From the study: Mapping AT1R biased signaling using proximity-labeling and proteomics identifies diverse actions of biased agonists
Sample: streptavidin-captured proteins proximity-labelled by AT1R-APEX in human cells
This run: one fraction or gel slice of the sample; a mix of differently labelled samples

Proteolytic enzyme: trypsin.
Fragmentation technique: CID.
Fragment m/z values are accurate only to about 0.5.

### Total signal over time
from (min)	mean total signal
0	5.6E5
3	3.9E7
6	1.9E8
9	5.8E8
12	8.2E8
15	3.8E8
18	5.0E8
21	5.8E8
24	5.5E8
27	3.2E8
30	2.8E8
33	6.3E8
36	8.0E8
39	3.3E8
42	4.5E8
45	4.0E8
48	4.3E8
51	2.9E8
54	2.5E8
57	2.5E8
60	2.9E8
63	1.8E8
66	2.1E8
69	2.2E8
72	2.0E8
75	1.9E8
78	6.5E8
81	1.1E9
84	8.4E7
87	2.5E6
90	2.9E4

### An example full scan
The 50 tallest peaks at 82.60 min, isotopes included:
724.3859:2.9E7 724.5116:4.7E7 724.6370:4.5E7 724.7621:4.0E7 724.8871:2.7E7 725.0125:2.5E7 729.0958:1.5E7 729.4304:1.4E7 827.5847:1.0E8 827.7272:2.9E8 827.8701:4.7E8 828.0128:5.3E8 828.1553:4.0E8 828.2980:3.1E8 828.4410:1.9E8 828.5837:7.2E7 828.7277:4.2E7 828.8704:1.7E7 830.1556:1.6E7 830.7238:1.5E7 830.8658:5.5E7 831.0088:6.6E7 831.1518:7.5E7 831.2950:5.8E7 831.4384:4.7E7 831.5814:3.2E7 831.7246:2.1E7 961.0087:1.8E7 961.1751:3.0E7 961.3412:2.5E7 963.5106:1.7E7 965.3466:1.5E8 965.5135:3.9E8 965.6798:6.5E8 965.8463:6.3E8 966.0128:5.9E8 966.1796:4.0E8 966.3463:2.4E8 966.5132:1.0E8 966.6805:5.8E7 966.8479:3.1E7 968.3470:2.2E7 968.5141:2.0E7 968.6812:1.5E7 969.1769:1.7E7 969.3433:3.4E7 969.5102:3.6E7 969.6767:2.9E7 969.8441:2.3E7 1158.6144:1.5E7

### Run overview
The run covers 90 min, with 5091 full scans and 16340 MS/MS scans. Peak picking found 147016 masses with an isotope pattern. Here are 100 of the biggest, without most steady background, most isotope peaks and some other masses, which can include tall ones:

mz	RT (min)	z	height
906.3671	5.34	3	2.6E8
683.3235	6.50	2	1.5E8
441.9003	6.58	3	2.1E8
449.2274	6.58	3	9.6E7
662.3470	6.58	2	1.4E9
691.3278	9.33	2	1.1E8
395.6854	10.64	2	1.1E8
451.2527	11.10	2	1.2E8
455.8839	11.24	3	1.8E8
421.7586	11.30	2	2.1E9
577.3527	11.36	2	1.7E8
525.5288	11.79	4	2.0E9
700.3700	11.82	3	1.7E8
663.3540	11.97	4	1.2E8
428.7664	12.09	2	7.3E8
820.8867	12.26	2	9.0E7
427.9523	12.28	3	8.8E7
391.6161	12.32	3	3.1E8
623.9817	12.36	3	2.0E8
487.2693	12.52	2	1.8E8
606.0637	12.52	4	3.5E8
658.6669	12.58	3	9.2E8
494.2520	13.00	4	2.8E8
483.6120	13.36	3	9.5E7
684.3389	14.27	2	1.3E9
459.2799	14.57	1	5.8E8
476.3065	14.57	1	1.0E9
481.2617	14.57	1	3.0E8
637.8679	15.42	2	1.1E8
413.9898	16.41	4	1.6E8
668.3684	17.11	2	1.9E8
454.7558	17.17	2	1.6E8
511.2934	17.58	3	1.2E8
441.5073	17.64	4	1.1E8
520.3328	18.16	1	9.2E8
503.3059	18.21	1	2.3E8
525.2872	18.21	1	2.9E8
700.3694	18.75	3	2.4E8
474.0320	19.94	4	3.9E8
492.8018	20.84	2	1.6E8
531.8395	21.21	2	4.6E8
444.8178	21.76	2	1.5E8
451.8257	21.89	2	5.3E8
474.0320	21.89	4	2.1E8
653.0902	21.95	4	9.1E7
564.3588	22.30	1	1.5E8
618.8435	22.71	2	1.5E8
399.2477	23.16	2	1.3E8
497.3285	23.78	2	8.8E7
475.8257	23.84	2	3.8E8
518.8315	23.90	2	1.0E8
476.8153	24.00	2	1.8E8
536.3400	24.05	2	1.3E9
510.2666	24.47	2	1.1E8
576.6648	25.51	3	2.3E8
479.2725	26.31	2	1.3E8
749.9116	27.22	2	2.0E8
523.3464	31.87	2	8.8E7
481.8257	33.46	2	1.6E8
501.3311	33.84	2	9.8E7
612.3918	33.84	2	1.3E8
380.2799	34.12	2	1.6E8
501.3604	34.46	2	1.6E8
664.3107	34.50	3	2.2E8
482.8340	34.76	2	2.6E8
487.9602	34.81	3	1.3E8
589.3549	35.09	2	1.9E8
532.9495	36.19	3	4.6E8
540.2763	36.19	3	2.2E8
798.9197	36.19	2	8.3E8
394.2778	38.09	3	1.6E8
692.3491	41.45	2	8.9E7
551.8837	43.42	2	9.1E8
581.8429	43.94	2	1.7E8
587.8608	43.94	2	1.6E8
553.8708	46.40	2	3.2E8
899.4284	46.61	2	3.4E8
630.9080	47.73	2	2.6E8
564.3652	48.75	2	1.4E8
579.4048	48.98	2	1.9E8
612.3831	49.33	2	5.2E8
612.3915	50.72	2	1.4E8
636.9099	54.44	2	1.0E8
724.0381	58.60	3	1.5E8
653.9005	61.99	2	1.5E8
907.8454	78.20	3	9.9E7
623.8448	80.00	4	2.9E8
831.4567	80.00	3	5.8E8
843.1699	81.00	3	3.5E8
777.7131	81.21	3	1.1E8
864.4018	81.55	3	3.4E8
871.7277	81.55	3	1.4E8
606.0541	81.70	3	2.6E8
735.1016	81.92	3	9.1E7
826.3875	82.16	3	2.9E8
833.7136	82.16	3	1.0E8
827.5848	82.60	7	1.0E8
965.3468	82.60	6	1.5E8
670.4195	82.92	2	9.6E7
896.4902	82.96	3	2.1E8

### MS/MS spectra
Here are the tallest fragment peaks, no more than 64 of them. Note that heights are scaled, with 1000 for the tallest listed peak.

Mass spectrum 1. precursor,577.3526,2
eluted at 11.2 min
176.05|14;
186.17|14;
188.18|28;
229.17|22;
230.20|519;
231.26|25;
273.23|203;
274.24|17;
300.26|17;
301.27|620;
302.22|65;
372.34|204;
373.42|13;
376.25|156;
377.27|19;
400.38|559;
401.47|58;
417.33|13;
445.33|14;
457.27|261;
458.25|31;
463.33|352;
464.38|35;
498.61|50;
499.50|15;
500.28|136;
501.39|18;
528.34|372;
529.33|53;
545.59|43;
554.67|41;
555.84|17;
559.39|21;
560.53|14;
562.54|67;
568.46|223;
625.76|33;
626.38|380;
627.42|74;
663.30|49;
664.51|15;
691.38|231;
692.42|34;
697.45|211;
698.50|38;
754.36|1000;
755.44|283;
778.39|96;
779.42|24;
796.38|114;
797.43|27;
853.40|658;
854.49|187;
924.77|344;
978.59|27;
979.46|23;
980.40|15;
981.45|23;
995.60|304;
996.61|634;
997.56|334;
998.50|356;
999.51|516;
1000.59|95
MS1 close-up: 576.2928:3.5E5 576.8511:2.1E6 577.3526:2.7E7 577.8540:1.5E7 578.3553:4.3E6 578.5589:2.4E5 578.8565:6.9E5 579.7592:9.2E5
Interpretation: [+229.1629]-AVGAYSK[+229.1629] 99%
Peak annotations: [(273.23, "a1"), (301.27, "b1"), (372.34, "a2"), (376.25, "y1"), (377.27, "y1 M+1"), (400.38, "b2"), (401.47, "b2 M+1"), (457.27, "b3"), (458.25, "b3 M+1"), (463.33, "y2"), (464.38, "y2 M+1"), (500.28, "a4"), (528.34, "b4"), (529.33, "b4 M+1"), (568.46, "p-H2O++"), (626.38, "y3"), (627.42, "y3 M+1"), (691.38, "b5"), (692.42, "b5 M+1"), (697.45, "y4"), (698.50, "y4 M+1"), (754.36, "y5"), (755.44, "y5 M+1"), (778.39, "b6"), (779.42, "b6 M+1"), (853.40, "y6"), (854.49, "y6 M+1")]

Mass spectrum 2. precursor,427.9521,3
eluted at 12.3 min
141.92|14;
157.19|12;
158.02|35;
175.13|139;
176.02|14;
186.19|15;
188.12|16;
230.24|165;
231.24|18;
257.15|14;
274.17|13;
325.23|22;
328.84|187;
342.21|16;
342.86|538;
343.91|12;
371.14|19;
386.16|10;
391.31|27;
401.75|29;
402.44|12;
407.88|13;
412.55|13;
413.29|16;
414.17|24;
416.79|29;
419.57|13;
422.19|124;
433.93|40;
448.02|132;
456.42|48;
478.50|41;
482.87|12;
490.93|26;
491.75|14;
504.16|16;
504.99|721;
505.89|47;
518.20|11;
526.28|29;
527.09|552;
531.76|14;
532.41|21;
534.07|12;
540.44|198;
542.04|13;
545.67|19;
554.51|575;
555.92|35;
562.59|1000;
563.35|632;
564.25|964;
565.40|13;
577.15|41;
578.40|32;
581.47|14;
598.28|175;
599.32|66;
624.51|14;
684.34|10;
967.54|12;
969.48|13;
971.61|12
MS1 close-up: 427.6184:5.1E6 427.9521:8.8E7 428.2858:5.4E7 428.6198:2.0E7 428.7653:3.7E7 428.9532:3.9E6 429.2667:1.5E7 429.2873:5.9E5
Interpretation: [+229.1629]-PK[+229.1629]PINVR 99%
Peak annotations: [(158.02, "y1-NH3"), (175.13, "y1"), (342.86, "b2++"), (391.31, "b3++"), (422.19, "p-H2O+++"), (448.02, "b4++"), (478.50, "y6++"), (504.99, "b5++"), (554.51, "b6++"), (598.28, "y5"), (599.32, "y5 M+1")]

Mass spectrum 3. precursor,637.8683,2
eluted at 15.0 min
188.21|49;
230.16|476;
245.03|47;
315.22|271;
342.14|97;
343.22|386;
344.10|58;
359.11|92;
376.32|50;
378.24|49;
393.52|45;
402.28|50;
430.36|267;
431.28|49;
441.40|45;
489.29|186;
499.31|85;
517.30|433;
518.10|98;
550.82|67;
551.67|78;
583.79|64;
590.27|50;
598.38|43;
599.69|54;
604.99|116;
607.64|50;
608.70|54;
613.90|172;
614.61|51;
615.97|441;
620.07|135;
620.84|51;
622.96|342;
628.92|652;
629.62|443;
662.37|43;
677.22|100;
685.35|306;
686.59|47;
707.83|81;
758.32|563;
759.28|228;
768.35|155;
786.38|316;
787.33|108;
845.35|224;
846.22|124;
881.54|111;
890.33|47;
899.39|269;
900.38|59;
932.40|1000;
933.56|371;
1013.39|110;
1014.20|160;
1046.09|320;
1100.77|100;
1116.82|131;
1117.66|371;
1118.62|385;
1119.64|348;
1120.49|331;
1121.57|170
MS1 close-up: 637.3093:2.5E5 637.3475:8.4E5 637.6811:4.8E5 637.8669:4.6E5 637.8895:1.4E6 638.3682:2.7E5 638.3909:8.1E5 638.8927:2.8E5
Interpretation: [+229.1629]-LSSPATLNSR 99%
Peak annotations: [(245.03, "y2-NH3"), (315.22, "a1"), (343.22, "b1"), (359.11, "y3-NH3"), (376.32, "y3"), (402.28, "a2"), (430.36, "b2"), (431.28, "b2 M+1"), (489.29, "a3 or y4"), (499.31, "b3-H2O"), (517.30, "b3"), (518.10, "b3 M+1"), (590.27, "y5"), (628.92, "p-H2O++"), (629.62, "p-NH3++"), (685.35, "b5"), (758.32, "y7"), (759.28, "y7 M+1"), (768.35, "b6-H2O"), (786.38, "b6"), (787.33, "b6 M+1"), (845.35, "y8"), (846.22, "y8 M+1"), (881.54, "b7-H2O"), (899.39, "b7"), (900.38, "b7 M+1"), (932.40, "y9"), (933.56, "y9 M+1"), (1013.39, "b8")]

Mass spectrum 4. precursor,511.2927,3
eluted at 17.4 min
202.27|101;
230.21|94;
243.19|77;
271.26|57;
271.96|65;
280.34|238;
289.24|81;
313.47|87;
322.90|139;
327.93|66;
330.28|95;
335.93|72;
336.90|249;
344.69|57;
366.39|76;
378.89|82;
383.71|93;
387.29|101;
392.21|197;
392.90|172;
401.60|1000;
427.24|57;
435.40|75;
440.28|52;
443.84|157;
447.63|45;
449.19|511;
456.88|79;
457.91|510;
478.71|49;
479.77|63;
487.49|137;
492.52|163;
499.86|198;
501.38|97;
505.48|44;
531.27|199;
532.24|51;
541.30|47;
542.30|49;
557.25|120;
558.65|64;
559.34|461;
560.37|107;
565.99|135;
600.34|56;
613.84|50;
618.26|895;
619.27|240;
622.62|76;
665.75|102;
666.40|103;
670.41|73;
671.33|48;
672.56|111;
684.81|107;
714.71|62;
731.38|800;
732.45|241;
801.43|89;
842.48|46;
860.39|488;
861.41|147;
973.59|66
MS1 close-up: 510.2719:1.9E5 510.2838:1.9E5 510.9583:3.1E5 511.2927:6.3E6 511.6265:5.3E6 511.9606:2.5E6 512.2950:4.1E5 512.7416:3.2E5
Interpretation: NSK[+229.1629]IEISELNR 99%
Peak annotations: [(280.34, "b3++"), (289.24, "y2"), (336.90, "b4++"), (366.39, "y6++"), (392.21, "b5-H2O++"), (401.60, "b5++"), (457.91, "b6++"), (487.49, "y8++"), (492.52, "b7-H2O++"), (501.38, "b7++"), (531.27, "y4"), (532.24, "y4 M+1"), (541.30, "b3-H2O"), (542.30, "b3-NH3"), (557.25, "b8-NH3++ or b8-H2O++"), (559.34, "b3"), (560.37, "b3 M+1"), (565.99, "b8++"), (618.26, "y5"), (619.27, "y5 M+1"), (666.40, "y9++"), (670.41, "b10-H2O++"), (731.38, "y6"), (732.45, "y6 M+1"), (801.43, "b5"), (860.39, "y7"), (861.41, "y7 M+1"), (973.59, "y8")]

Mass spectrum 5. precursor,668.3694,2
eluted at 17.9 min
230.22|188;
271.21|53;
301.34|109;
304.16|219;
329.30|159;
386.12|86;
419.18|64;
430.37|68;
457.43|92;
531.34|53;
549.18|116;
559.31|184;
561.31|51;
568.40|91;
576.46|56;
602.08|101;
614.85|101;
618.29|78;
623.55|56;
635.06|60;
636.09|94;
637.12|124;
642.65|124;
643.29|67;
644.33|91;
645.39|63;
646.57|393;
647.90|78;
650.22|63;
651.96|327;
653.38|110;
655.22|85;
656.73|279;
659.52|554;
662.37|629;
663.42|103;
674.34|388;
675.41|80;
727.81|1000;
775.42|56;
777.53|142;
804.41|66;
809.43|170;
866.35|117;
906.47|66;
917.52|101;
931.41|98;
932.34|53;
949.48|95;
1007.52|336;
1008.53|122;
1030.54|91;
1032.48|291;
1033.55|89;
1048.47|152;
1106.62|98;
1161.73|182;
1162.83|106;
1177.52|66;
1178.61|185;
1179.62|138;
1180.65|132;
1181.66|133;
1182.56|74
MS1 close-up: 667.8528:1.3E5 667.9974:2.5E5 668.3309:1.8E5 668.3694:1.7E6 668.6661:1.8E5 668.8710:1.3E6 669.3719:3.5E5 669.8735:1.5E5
Interpretation: [+229.1629]-VTEDTSSVLR 99%
Peak annotations: [(271.21, "y2-NH3"), (301.34, "a1"), (329.30, "b1"), (430.37, "b2"), (531.34, "a3"), (559.31, "b3"), (561.31, "y5"), (644.33, "y6-H2O"), (659.52, "p-H2O++"), (662.37, "y6"), (663.42, "y6 M+1"), (674.34, "b4"), (675.41, "b4 M+1"), (775.42, "b5"), (777.53, "y7"), (906.47, "y8"), (931.41, "b7-H2O"), (932.34, "b7-H2O M+1"), (949.48, "b7"), (1007.52, "y9"), (1008.53, "y9 M+1"), (1030.54, "b8-H2O"), (1048.47, "b8"), (1161.73, "b9"), (1162.83, "b9 M+1")]

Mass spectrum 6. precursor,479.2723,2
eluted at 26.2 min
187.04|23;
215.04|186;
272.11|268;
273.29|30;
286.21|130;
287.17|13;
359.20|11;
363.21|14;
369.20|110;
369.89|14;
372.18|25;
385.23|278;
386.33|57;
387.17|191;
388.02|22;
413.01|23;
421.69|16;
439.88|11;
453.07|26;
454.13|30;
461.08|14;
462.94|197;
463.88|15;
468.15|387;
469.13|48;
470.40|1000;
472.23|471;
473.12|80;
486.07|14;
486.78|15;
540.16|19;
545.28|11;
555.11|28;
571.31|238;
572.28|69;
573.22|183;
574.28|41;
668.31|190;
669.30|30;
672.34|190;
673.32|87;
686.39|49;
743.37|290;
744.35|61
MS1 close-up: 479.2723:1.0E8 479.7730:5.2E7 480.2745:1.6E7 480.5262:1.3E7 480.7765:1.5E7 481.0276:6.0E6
Interpretation: TIGISVDPR 99%
Peak annotations: [(187.04, "a2"), (215.04, "b2"), (272.11, "y2 or b3"), (369.20, "y3-H2O"), (372.18, "y7++"), (385.23, "b4"), (386.33, "b4 M+1"), (387.17, "y3"), (388.02, "y3 M+1"), (454.13, "b5-H2O"), (470.40, "p-H2O++"), (472.23, "b5"), (473.12, "b5 M+1"), (571.31, "b6"), (572.28, "b6 M+1"), (573.22, "y5"), (574.28, "y5 M+1"), (668.31, "b7-H2O or y6-H2O"), (743.37, "y7"), (744.35, "y7 M+1")]

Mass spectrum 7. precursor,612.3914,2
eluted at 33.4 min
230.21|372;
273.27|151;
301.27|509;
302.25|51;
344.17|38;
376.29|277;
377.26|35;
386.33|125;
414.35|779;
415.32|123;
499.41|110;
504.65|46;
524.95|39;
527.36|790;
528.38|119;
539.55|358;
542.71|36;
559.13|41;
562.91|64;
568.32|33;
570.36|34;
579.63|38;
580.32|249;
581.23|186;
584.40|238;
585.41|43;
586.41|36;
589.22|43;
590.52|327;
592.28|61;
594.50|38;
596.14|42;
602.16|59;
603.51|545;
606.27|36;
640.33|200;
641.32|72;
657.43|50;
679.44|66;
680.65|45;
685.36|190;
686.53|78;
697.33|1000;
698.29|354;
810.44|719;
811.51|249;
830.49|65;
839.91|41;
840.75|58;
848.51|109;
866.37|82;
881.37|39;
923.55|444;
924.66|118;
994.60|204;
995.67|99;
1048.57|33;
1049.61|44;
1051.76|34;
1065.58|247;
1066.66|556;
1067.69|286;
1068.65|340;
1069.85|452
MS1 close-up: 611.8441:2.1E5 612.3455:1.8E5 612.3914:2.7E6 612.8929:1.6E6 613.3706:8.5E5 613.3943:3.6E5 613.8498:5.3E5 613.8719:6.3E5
Interpretation: [+229.1629]-ALLGTYK[+229.1629] 99%
Peak annotations: [(273.27, "a1"), (301.27, "b1"), (376.29, "y1"), (377.26, "y1 M+1"), (386.33, "a2"), (414.35, "b2"), (415.32, "b2 M+1"), (499.41, "a3"), (527.36, "b3"), (528.38, "b3 M+1"), (584.40, "b4"), (585.41, "b4 M+1"), (603.51, "p-H2O++"), (640.33, "y3"), (641.32, "y3 M+1"), (657.43, "a5"), (679.44, "y4-H2O"), (685.36, "b5"), (686.53, "b5 M+1"), (697.33, "y4"), (698.29, "y4 M+1"), (810.44, "y5"), (811.51, "y5 M+1"), (830.49, "b6-H2O"), (848.51, "b6"), (923.55, "y6"), (924.66, "y6 M+1")]

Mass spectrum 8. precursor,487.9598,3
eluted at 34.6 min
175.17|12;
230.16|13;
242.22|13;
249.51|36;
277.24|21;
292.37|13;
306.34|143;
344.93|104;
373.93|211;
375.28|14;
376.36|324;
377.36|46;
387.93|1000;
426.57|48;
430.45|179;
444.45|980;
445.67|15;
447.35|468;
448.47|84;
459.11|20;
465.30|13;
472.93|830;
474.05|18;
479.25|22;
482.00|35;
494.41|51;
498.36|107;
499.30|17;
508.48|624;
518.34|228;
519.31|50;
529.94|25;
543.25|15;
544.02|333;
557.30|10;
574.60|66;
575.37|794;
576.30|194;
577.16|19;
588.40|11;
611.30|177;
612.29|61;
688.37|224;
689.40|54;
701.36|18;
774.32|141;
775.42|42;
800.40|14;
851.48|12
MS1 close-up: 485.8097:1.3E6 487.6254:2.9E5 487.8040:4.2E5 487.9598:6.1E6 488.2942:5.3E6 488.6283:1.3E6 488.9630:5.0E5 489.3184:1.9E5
Interpretation: [+229.1629]-MHLYLGAAK[+229.1629] 99%
Peak annotations: [(306.34, "b3++"), (344.93, "y5++"), (376.36, "y1"), (377.36, "y1 M+1"), (387.93, "b4++"), (426.57, "y6++"), (444.45, "b5++"), (447.35, "y2"), (448.47, "y2 M+1"), (472.93, "b6++"), (482.00, "p-H2O+++"), (498.36, "b2"), (499.30, "b2 M+1"), (508.48, "b7++"), (518.34, "y3"), (519.31, "y3 M+1"), (544.02, "b8++"), (575.37, "y4"), (576.30, "y4 M+1"), (611.30, "b3"), (612.29, "b3 M+1"), (688.37, "y5"), (689.40, "y5 M+1"), (774.32, "b4"), (775.42, "b4 M+1")]

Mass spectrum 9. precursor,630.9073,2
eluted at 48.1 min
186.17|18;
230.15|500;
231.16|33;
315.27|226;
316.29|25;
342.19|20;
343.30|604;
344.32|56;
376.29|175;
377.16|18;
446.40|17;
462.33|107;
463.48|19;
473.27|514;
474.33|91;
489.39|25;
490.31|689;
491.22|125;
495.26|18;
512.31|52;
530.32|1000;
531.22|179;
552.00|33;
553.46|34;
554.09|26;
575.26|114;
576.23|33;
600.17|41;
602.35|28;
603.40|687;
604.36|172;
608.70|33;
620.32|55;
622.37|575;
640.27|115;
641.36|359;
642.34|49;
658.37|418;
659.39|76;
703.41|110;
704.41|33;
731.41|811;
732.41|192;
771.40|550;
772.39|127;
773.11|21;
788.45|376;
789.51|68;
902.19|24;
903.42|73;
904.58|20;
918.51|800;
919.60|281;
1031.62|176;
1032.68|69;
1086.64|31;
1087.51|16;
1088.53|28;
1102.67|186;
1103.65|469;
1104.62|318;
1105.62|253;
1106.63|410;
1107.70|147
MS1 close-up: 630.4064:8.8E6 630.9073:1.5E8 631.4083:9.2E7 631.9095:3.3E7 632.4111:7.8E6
Interpretation: [+229.1629]-LFLQGPK[+229.1629] 99%
Peak annotations: [(315.27, "a1"), (343.30, "b1"), (376.29, "y1"), (377.16, "y1 M+1"), (462.33, "a2"), (473.27, "y2"), (474.33, "y2 M+1"), (490.31, "b2"), (491.22, "b2 M+1"), (512.31, "y3-H2O"), (530.32, "y3"), (531.22, "y3 M+1"), (575.26, "a3"), (603.40, "b3"), (604.36, "b3 M+1"), (641.36, "y4-NH3"), (642.34, "y4-NH3 M+1"), (658.37, "y4"), (659.39, "y4 M+1"), (703.41, "a4"), (731.41, "b4"), (732.41, "b4 M+1"), (771.40, "y5"), (772.39, "y5 M+1"), (788.45, "b5"), (789.51, "b5 M+1"), (918.51, "y6"), (919.60, "y6 M+1")]

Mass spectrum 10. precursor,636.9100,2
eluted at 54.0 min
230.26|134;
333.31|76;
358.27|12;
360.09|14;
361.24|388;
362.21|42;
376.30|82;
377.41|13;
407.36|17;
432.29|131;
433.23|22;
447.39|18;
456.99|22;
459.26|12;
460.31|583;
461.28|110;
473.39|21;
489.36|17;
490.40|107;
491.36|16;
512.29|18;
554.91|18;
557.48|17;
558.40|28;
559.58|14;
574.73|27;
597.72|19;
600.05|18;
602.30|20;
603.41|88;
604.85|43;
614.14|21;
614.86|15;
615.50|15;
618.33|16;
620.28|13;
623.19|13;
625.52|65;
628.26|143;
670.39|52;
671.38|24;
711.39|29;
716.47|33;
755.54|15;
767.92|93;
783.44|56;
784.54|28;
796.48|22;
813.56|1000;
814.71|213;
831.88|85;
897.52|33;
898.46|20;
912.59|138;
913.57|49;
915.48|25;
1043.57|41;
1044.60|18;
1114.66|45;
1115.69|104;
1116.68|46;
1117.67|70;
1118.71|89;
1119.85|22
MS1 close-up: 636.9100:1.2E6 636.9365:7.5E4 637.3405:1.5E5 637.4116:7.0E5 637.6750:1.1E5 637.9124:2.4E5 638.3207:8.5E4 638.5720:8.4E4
Interpretation: [+229.1629]-MVPLLNK[+229.1629] 99%
Peak annotations: [(333.31, "a1"), (361.24, "b1"), (362.21, "b1 M+1"), (376.30, "y1"), (377.41, "y1 M+1"), (432.29, "a2"), (456.99, "y6++"), (460.31, "b2"), (461.28, "b2 M+1"), (473.39, "y2-NH3"), (490.40, "y2"), (491.36, "y2 M+1"), (603.41, "y3"), (628.26, "p-H2O++"), (670.39, "b4"), (671.38, "b4 M+1"), (716.47, "y4"), (783.44, "b5"), (784.54, "b5 M+1"), (796.48, "y5-NH3"), (813.56, "y5"), (814.71, "y5 M+1"), (897.52, "b6"), (898.46, "b6 M+1"), (912.59, "y6"), (913.57, "y6 M+1")]

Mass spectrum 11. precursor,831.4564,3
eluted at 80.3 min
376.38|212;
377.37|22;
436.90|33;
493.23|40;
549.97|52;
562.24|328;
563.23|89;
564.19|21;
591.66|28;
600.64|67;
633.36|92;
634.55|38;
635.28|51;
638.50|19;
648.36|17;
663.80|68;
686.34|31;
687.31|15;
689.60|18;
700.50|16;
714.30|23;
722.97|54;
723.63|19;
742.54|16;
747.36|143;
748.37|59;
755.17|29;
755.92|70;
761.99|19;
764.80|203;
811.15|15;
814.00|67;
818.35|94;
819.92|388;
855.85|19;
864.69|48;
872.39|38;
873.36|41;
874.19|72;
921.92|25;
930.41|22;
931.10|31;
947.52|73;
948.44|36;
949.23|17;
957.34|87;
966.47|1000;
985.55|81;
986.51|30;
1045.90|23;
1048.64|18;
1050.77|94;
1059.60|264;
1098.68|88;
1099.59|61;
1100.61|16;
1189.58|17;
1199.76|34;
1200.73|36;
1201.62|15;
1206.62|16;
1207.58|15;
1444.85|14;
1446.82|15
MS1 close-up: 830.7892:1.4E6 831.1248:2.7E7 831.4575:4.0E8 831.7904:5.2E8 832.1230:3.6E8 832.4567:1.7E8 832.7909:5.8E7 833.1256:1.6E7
Interpretation: [+229.1629]-INTQWLLTSGTTEANAWK[+229.1629] 99%
Peak annotations: [(376.38, "y1"), (377.37, "y1 M+1"), (562.24, "y2"), (563.23, "y2 M+1"), (633.36, "y3"), (634.55, "y3 M+1"), (686.34, "b4"), (687.31, "b4 M+1"), (722.97, "b11++"), (747.36, "y4"), (748.37, "y4 M+1"), (764.80, "b12-H2O++ or b12-NH3++"), (818.35, "y5"), (872.39, "b5"), (873.36, "b14++"), (947.52, "y6"), (948.44, "y6 M+1"), (966.47, "b16++"), (985.55, "b6"), (986.51, "b6 M+1"), (1098.68, "b7"), (1099.59, "b7 M+1"), (1199.76, "b8"), (1206.62, "y9"), (1444.85, "b11")]

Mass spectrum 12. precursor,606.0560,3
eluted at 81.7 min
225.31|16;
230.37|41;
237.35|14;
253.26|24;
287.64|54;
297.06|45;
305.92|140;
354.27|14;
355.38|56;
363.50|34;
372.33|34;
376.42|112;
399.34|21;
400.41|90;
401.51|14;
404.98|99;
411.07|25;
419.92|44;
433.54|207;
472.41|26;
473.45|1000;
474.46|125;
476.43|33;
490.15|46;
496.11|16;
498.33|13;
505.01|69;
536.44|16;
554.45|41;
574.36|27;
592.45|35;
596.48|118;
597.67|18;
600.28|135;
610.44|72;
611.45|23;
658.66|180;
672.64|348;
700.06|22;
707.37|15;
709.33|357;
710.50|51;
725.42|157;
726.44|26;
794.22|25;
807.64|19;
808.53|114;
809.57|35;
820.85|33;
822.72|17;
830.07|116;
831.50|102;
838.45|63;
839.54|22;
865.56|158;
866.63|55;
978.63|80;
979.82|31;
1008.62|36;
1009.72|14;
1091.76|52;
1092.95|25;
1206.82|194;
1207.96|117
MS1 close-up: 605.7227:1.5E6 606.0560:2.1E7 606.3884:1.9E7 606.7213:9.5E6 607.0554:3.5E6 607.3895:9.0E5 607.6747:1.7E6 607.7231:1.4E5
Interpretation: [+229.1629]-GIPVLVGLLDHPK[+229.1629] 99%
Peak annotations: [(305.92, "y3++"), (372.33, "a2"), (376.42, "y1"), (400.41, "b2"), (401.51, "b2 M+1"), (404.98, "b6++"), (419.92, "y5++"), (433.54, "b7++"), (473.45, "y2"), (474.46, "y2 M+1"), (476.43, "y6++"), (490.15, "b8++"), (554.45, "y8++"), (592.45, "y3-H2O"), (596.48, "b4"), (597.67, "b4 M+1"), (600.28, "p-H2O+++"), (610.44, "y3"), (611.45, "y3 M+1"), (672.64, "b11++"), (709.33, "y11++ or b5"), (725.42, "y4"), (726.44, "y4 M+1"), (808.53, "b6"), (809.57, "b6 M+1"), (838.45, "y5"), (839.54, "y5 M+1"), (865.56, "b7"), (866.63, "b7 M+1"), (978.63, "b8"), (979.82, "b8 M+1"), (1008.62, "y7"), (1009.72, "y7 M+1"), (1091.76, "b9"), (1092.95, "b9 M+1"), (1206.82, "b10"), (1207.96, "b10 M+1")]

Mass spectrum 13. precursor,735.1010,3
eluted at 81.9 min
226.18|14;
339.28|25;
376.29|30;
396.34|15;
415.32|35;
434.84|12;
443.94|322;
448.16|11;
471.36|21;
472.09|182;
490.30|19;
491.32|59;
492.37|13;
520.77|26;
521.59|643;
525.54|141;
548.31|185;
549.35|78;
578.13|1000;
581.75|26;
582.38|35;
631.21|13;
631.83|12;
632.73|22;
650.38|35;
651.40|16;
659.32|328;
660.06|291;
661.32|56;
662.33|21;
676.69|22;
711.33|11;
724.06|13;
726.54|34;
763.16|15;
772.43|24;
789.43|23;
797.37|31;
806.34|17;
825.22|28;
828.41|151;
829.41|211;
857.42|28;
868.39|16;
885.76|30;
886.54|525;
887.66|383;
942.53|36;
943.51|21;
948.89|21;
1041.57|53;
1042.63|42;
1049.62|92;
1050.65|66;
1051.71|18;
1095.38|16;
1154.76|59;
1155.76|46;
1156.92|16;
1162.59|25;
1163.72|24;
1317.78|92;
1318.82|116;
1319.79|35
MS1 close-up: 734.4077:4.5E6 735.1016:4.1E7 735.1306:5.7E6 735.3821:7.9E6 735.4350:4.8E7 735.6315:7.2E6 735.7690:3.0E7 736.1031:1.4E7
Interpretation: [+229.1629]-FLPGQGLVLYPQIGDK[+229.1629] 99%
Peak annotations: [(376.29, "y1"), (443.94, "y6++"), (490.30, "b2"), (491.32, "y2"), (492.37, "y2 M+1"), (521.59, "b8++"), (525.54, "y7++"), (548.31, "y3"), (549.35, "y3 M+1"), (578.13, "b9++"), (581.75, "y8++"), (650.38, "b10-H2O++"), (659.32, "b10++"), (661.32, "y4"), (662.33, "y4 M+1"), (789.43, "y5"), (828.41, "b13++"), (829.41, "b6"), (886.54, "y6"), (887.66, "y6 M+1"), (942.53, "b7"), (943.51, "b7 M+1"), (1041.57, "b8"), (1042.63, "b8 M+1"), (1049.62, "y7"), (1050.65, "y7 M+1"), (1154.76, "b9"), (1155.76, "b9 M+1"), (1162.59, "y8"), (1317.78, "b10")]

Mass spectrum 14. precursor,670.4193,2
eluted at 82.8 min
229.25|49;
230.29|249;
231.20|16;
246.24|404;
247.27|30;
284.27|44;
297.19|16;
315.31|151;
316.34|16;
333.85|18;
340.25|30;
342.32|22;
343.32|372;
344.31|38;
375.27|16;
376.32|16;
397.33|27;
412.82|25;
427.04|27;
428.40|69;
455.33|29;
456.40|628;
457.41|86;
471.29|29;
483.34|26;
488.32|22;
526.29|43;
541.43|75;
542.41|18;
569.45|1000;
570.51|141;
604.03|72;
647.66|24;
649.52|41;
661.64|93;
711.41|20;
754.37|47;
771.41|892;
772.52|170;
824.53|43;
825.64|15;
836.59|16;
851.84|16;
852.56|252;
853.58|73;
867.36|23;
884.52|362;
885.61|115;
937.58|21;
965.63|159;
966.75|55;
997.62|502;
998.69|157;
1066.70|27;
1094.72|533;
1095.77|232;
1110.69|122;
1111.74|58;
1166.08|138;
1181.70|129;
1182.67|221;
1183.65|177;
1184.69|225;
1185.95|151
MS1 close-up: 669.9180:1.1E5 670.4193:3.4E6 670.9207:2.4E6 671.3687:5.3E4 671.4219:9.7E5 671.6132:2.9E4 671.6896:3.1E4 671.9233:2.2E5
Interpretation: [+229.1629]-LLLPWLEAR 99%
Peak annotations: [(229.25, "y2-NH3"), (246.24, "y2"), (315.31, "a1"), (343.32, "b1"), (375.27, "y3"), (428.40, "a2"), (456.40, "b2"), (457.41, "b2 M+1"), (471.29, "y4-NH3"), (488.32, "y4"), (541.43, "a3"), (569.45, "b3"), (570.51, "b3 M+1"), (649.52, "b4-NH3"), (661.64, "p-H2O++"), (754.37, "y6-NH3"), (771.41, "y6"), (772.52, "y6 M+1"), (824.53, "a5"), (852.56, "b5"), (853.58, "b5 M+1"), (884.52, "y7"), (885.61, "y7 M+1"), (937.58, "a6"), (965.63, "b6"), (966.75, "b6 M+1"), (997.62, "y8"), (998.69, "y8 M+1"), (1066.70, "a7"), (1094.72, "b7"), (1095.77, "b7 M+1")]

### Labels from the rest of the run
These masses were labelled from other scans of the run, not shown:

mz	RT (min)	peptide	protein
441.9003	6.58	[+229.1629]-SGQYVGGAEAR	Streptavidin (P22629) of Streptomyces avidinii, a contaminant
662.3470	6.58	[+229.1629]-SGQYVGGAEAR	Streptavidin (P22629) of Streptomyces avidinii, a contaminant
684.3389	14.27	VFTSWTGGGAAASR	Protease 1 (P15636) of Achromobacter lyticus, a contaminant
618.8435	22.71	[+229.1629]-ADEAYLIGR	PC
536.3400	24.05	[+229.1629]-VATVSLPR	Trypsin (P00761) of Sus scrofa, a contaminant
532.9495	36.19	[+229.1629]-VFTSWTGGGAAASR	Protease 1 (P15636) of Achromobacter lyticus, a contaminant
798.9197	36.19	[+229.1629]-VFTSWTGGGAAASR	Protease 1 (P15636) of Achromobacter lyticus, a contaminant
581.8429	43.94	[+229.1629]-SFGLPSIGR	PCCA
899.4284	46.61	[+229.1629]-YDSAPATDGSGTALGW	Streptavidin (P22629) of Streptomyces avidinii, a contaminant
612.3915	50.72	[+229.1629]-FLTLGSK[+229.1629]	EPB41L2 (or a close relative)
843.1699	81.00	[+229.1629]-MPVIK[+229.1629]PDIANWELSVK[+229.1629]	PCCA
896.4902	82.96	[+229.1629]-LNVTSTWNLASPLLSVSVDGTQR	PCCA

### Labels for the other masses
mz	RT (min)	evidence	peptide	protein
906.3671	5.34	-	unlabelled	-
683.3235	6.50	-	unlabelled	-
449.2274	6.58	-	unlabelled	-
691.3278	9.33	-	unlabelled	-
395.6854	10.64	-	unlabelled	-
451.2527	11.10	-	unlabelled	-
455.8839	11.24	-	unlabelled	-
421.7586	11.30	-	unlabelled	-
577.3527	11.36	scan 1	[+229.1629]-AVGAYSK[+229.1629]	Protease 1 (P15636) of Achromobacter lyticus, a contaminant
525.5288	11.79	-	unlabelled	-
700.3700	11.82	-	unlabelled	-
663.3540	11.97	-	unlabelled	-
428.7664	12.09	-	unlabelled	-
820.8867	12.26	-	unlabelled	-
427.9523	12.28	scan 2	[+229.1629]-PK[+229.1629]PINVR	EZR (or a close relative)
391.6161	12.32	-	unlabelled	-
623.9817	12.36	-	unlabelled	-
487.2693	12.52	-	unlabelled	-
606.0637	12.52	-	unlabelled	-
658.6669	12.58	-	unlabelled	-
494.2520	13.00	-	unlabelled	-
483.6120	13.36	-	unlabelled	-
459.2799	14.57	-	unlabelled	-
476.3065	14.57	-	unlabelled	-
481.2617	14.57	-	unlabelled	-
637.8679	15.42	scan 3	[+229.1629]-LSSPATLNSR	Trypsin (P00761) of Sus scrofa, a contaminant
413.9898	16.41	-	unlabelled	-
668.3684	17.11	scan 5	[+229.1629]-VTEDTSSVLR	PCCA
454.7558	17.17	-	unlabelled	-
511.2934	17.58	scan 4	NSK[+229.1629]IEISELNR	KRT1 (or a close relative), a contaminant
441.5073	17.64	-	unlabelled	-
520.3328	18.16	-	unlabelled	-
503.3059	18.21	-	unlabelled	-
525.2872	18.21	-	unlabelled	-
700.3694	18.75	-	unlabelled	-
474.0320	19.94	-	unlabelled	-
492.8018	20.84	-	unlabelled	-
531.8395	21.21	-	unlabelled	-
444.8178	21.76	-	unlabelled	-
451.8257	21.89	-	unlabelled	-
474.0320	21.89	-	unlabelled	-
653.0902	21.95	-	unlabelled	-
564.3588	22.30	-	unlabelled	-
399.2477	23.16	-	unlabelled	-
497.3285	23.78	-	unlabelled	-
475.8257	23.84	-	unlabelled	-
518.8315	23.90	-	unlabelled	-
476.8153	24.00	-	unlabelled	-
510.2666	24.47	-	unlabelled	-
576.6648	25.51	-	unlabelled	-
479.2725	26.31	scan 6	TIGISVDPR	RPL13
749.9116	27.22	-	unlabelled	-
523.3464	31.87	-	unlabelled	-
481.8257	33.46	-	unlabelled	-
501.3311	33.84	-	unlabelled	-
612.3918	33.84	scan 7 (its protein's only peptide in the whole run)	[+229.1629]-ALLGTYK[+229.1629]	LITAF (rests on one peptide)
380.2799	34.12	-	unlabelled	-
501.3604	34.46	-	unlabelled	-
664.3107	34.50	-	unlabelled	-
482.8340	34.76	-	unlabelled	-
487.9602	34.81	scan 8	[+229.1629]-MHLYLGAAK[+229.1629]	ACACA (or a close relative)
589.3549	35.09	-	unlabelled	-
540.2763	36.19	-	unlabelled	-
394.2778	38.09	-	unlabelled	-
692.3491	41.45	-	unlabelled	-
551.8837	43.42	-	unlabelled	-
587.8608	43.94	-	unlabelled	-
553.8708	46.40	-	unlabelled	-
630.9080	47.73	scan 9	[+229.1629]-LFLQGPK[+229.1629]	PC
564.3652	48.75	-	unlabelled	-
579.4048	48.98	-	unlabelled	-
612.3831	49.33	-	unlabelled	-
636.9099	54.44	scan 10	[+229.1629]-MVPLLNK[+229.1629]	JUP
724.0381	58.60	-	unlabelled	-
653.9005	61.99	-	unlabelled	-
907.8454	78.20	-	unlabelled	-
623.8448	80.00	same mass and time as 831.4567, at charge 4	[+229.1629]-INTQWLLTSGTTEANAWK[+229.1629]	Streptavidin (P22629) of Streptomyces avidinii, a contaminant
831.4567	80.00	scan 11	[+229.1629]-INTQWLLTSGTTEANAWK[+229.1629]	Streptavidin (P22629) of Streptomyces avidinii, a contaminant
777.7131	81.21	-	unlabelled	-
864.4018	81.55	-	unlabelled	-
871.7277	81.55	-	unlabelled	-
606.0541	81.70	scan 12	[+229.1629]-GIPVLVGLLDHPK[+229.1629]	CTNND1
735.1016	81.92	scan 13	[+229.1629]-FLPGQGLVLYPQIGDK[+229.1629]	EFNB2
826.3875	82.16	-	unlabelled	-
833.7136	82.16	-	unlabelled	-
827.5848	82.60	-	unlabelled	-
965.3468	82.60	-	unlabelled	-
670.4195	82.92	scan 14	[+229.1629]-LLLPWLEAR	CLTC

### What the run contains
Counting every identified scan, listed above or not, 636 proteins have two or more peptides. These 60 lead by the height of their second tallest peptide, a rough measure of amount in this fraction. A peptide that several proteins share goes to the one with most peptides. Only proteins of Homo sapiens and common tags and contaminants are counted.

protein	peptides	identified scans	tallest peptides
Streptavidin (P22629, Streptomyces avidinii), a common contaminant	30	52	1.4E9 5.8E8 3.4E8
Propionyl-CoA carboxylase alpha chain, mitochondrial (PCCA, P05165)	49	92	3.5E8 2.1E8 1.9E8
Protease 1 (P15636, Achromobacter lyticus), a common contaminant	27	105	1.3E9 1.7E8 5.5E7
Pyruvate carboxylase, mitochondrial (PC, P11498)	62	98	2.6E8 1.5E8 9.6E7
Trypsin (P00761, Sus scrofa), a common contaminant	17	35	1.3E9 1.1E8 5.4E7
Alpha-actinin-4 (ACTN4, O43707)	42	64	2.4E8 6.5E7 3.0E7
Acetyl-CoA carboxylase 1 (ACACA, Q13085)	86	119	1.3E8 5.9E7 5.6E7
Junction plakoglobin (JUP, P14923)	30	41	1.0E8 5.3E7 3.1E7
Ezrin (EZR, P15311)	18	26	8.8E7 5.3E7 1.5E7
Src substrate cortactin (CTTN, Q14247)	15	19	7.0E7 4.7E7 3.0E7
Clathrin heavy chain 1 (CLTC, Q00610)	36	42	9.6E7 4.4E7 3.1E7
Keratin, type II cytoskeletal 1 (KRT1, P04264), a common contaminant	35	55	1.2E8 3.6E7 3.6E7
Keratin, type I cytoskeletal 10 (KRT10, P13645), a common contaminant	15	20	3.7E7 3.5E7 3.5E7
Eukaryotic translation initiation factor 5A-1 (EIF5A, P63241) (or a close relative)	2	5	3.8E7 3.0E7
Ras GTPase-activating-like protein IQGAP1 (IQGAP1, P46940)	23	35	3.7E7 2.5E7 1.1E7
Tyrosine-protein kinase Yes (YES1, P07947)	7	8	4.2E7 2.4E7 3.1E6
Catenin beta-1 (CTNNB1, P35222)	20	24	4.6E7 2.3E7 1.3E7
Actin, cytoplasmic 2 (ACTG1, P63261)	23	40	2.2E7 2.1E7 1.8E7
Filamin-A (FLNA, P21333)	43	53	4.5E7 2.0E7 1.4E7
Catenin delta-1 (CTNND1, O60716)	14	18	2.6E8 2.0E7 9.3E6
Poly(rC)-binding protein 1 (PCBP1, Q15365)	6	9	3.7E7 1.9E7 1.3E7
Creatine kinase B-type (CKB, P12277)	11	16	1.9E7 1.8E7 1.7E7
Pyruvate kinase PKM (PKM, P14618)	8	10	1.8E7 1.8E7 1.9E6
Transforming protein RhoA (RHOA, P61586)	6	10	3.4E7 1.8E7 5.9E6
Annexin A7 (ANXA7, P20073)	4	10	2.4E7 1.8E7 4.5E6
Insulin receptor substrate 4 (IRS4, O14654)	27	37	4.8E7 1.7E7 1.2E7
Tubulin alpha-1B chain (TUBA1B, P68363) (or a close relative)	15	23	4.3E7 1.7E7 1.4E7
Sodium/potassium-transporting ATPase subunit alpha-1 (ATP1A1, P05023)	21	30	1.9E7 1.6E7 1.3E7
Filamin-B (FLNB, O75369)	20	25	2.0E7 1.6E7 1.4E7
Desmoglein-2 (DSG2, Q14126)	9	11	4.7E7 1.6E7 9.9E6
Transmembrane protein 263 (TMEM263, Q8WUH6)	3	8	2.1E7 1.6E7 1.7E6
Guanine nucleotide-binding protein G(s) subunit alpha isoforms short (GNAS, P63092)	8	13	4.5E7 1.5E7 4.7E6
Histone H2A type 1-A (H2AC1, Q96QV6) (or a close relative)	4	5	4.0E7 1.5E7 9.9E6
Keratin, type I cytoskeletal 14 (KRT14, P02533), a common contaminant	9	11	2.3E7 1.4E7 1.2E7
Rab GDP dissociation inhibitor beta (GDI2, P50395)	8	11	4.8E7 1.4E7 6.0E6
Tubulin beta chain (TUBB, P07437)	12	13	1.4E7 1.3E7 1.1E7
Protein PALS2 (PALS2, Q9NZW5)	5	6	1.9E7 1.3E7 2.6E6
Annexin A11 (ANXA11, P50995)	8	13	2.1E7 1.2E7 1.2E7
ADP-ribosylation factor 6 (ARF6, P62330)	2	5	2.7E7 1.2E7
Histone H4 (H4C1, P62805)	4	4	1.7E7 1.2E7 5.7E6
Heat shock protein HSP 90-alpha (HSP90AA1, P07900)	15	21	1.2E7 1.1E7 1.1E7
Plasma membrane calcium-transporting ATPase 1 (ATP2B1, P20020)	9	11	3.7E7 1.1E7 8.3E6
Poly(rC)-binding protein 2 (PCBP2, Q15366)	6	8	3.3E7 1.1E7 4.2E6
L-lactate dehydrogenase B chain (LDHB, P07195)	4	6	1.2E7 1.1E7 8.8E6
Heat shock protein HSP 90-beta (HSP90AB1, P08238)	3	4	1.4E7 1.1E7 6.8E5
Peripheral plasma membrane protein CASK (CASK, O14936)	12	17	5.2E7 1.0E7 5.7E6
Hepatocyte growth factor-regulated tyrosine kinase substrate (HGS, O14964)	10	12	1.7E7 1.0E7 7.8E6
Lanosterol 14-alpha demethylase (CYP51A1, Q16850)	5	7	1.1E7 1.0E7 3.0E6
Nectin-2 (NECTIN2, Q92692)	4	7	3.2E7 1.0E7 1.0E7
Guanine nucleotide-binding protein subunit alpha-11 (GNA11, P29992)	4	7	1.0E7 9.9E6 2.1E6
ATP-citrate synthase (ACLY, P53396)	11	11	1.3E7 9.8E6 5.5E6
Peroxiredoxin-6 (PRDX6, P30041)	2	3	1.7E7 9.6E6
AP-2 complex subunit beta (AP2B1, P63010)	10	12	1.9E7 9.3E6 4.3E6
Plastin-3 (PLS3, P13797)	9	11	2.1E7 9.2E6 4.6E6
Keratin, type I cytoskeletal 9 (KRT9, P35527), a common contaminant	10	13	1.7E7 9.1E6 7.4E6
Phosphatidylinositol 4-kinase alpha (PI4KA, P42356)	13	16	9.0E6 8.7E6 4.8E6
Elongation factor 2 (EEF2, P13639)	8	10	1.0E7 8.7E6 4.8E6
Keratin, type II cytoskeletal 6C (KRT6C, P48668) (or a close relative), a common contaminant	7	8	4.3E7 8.7E6 4.4E6
Lactoylglutathione lyase (GLO1, Q04760)	2	3	1.3E7 8.5E6
Fatty acid synthase (FASN, P49327)	16	17	1.2E7 8.2E6 8.1E6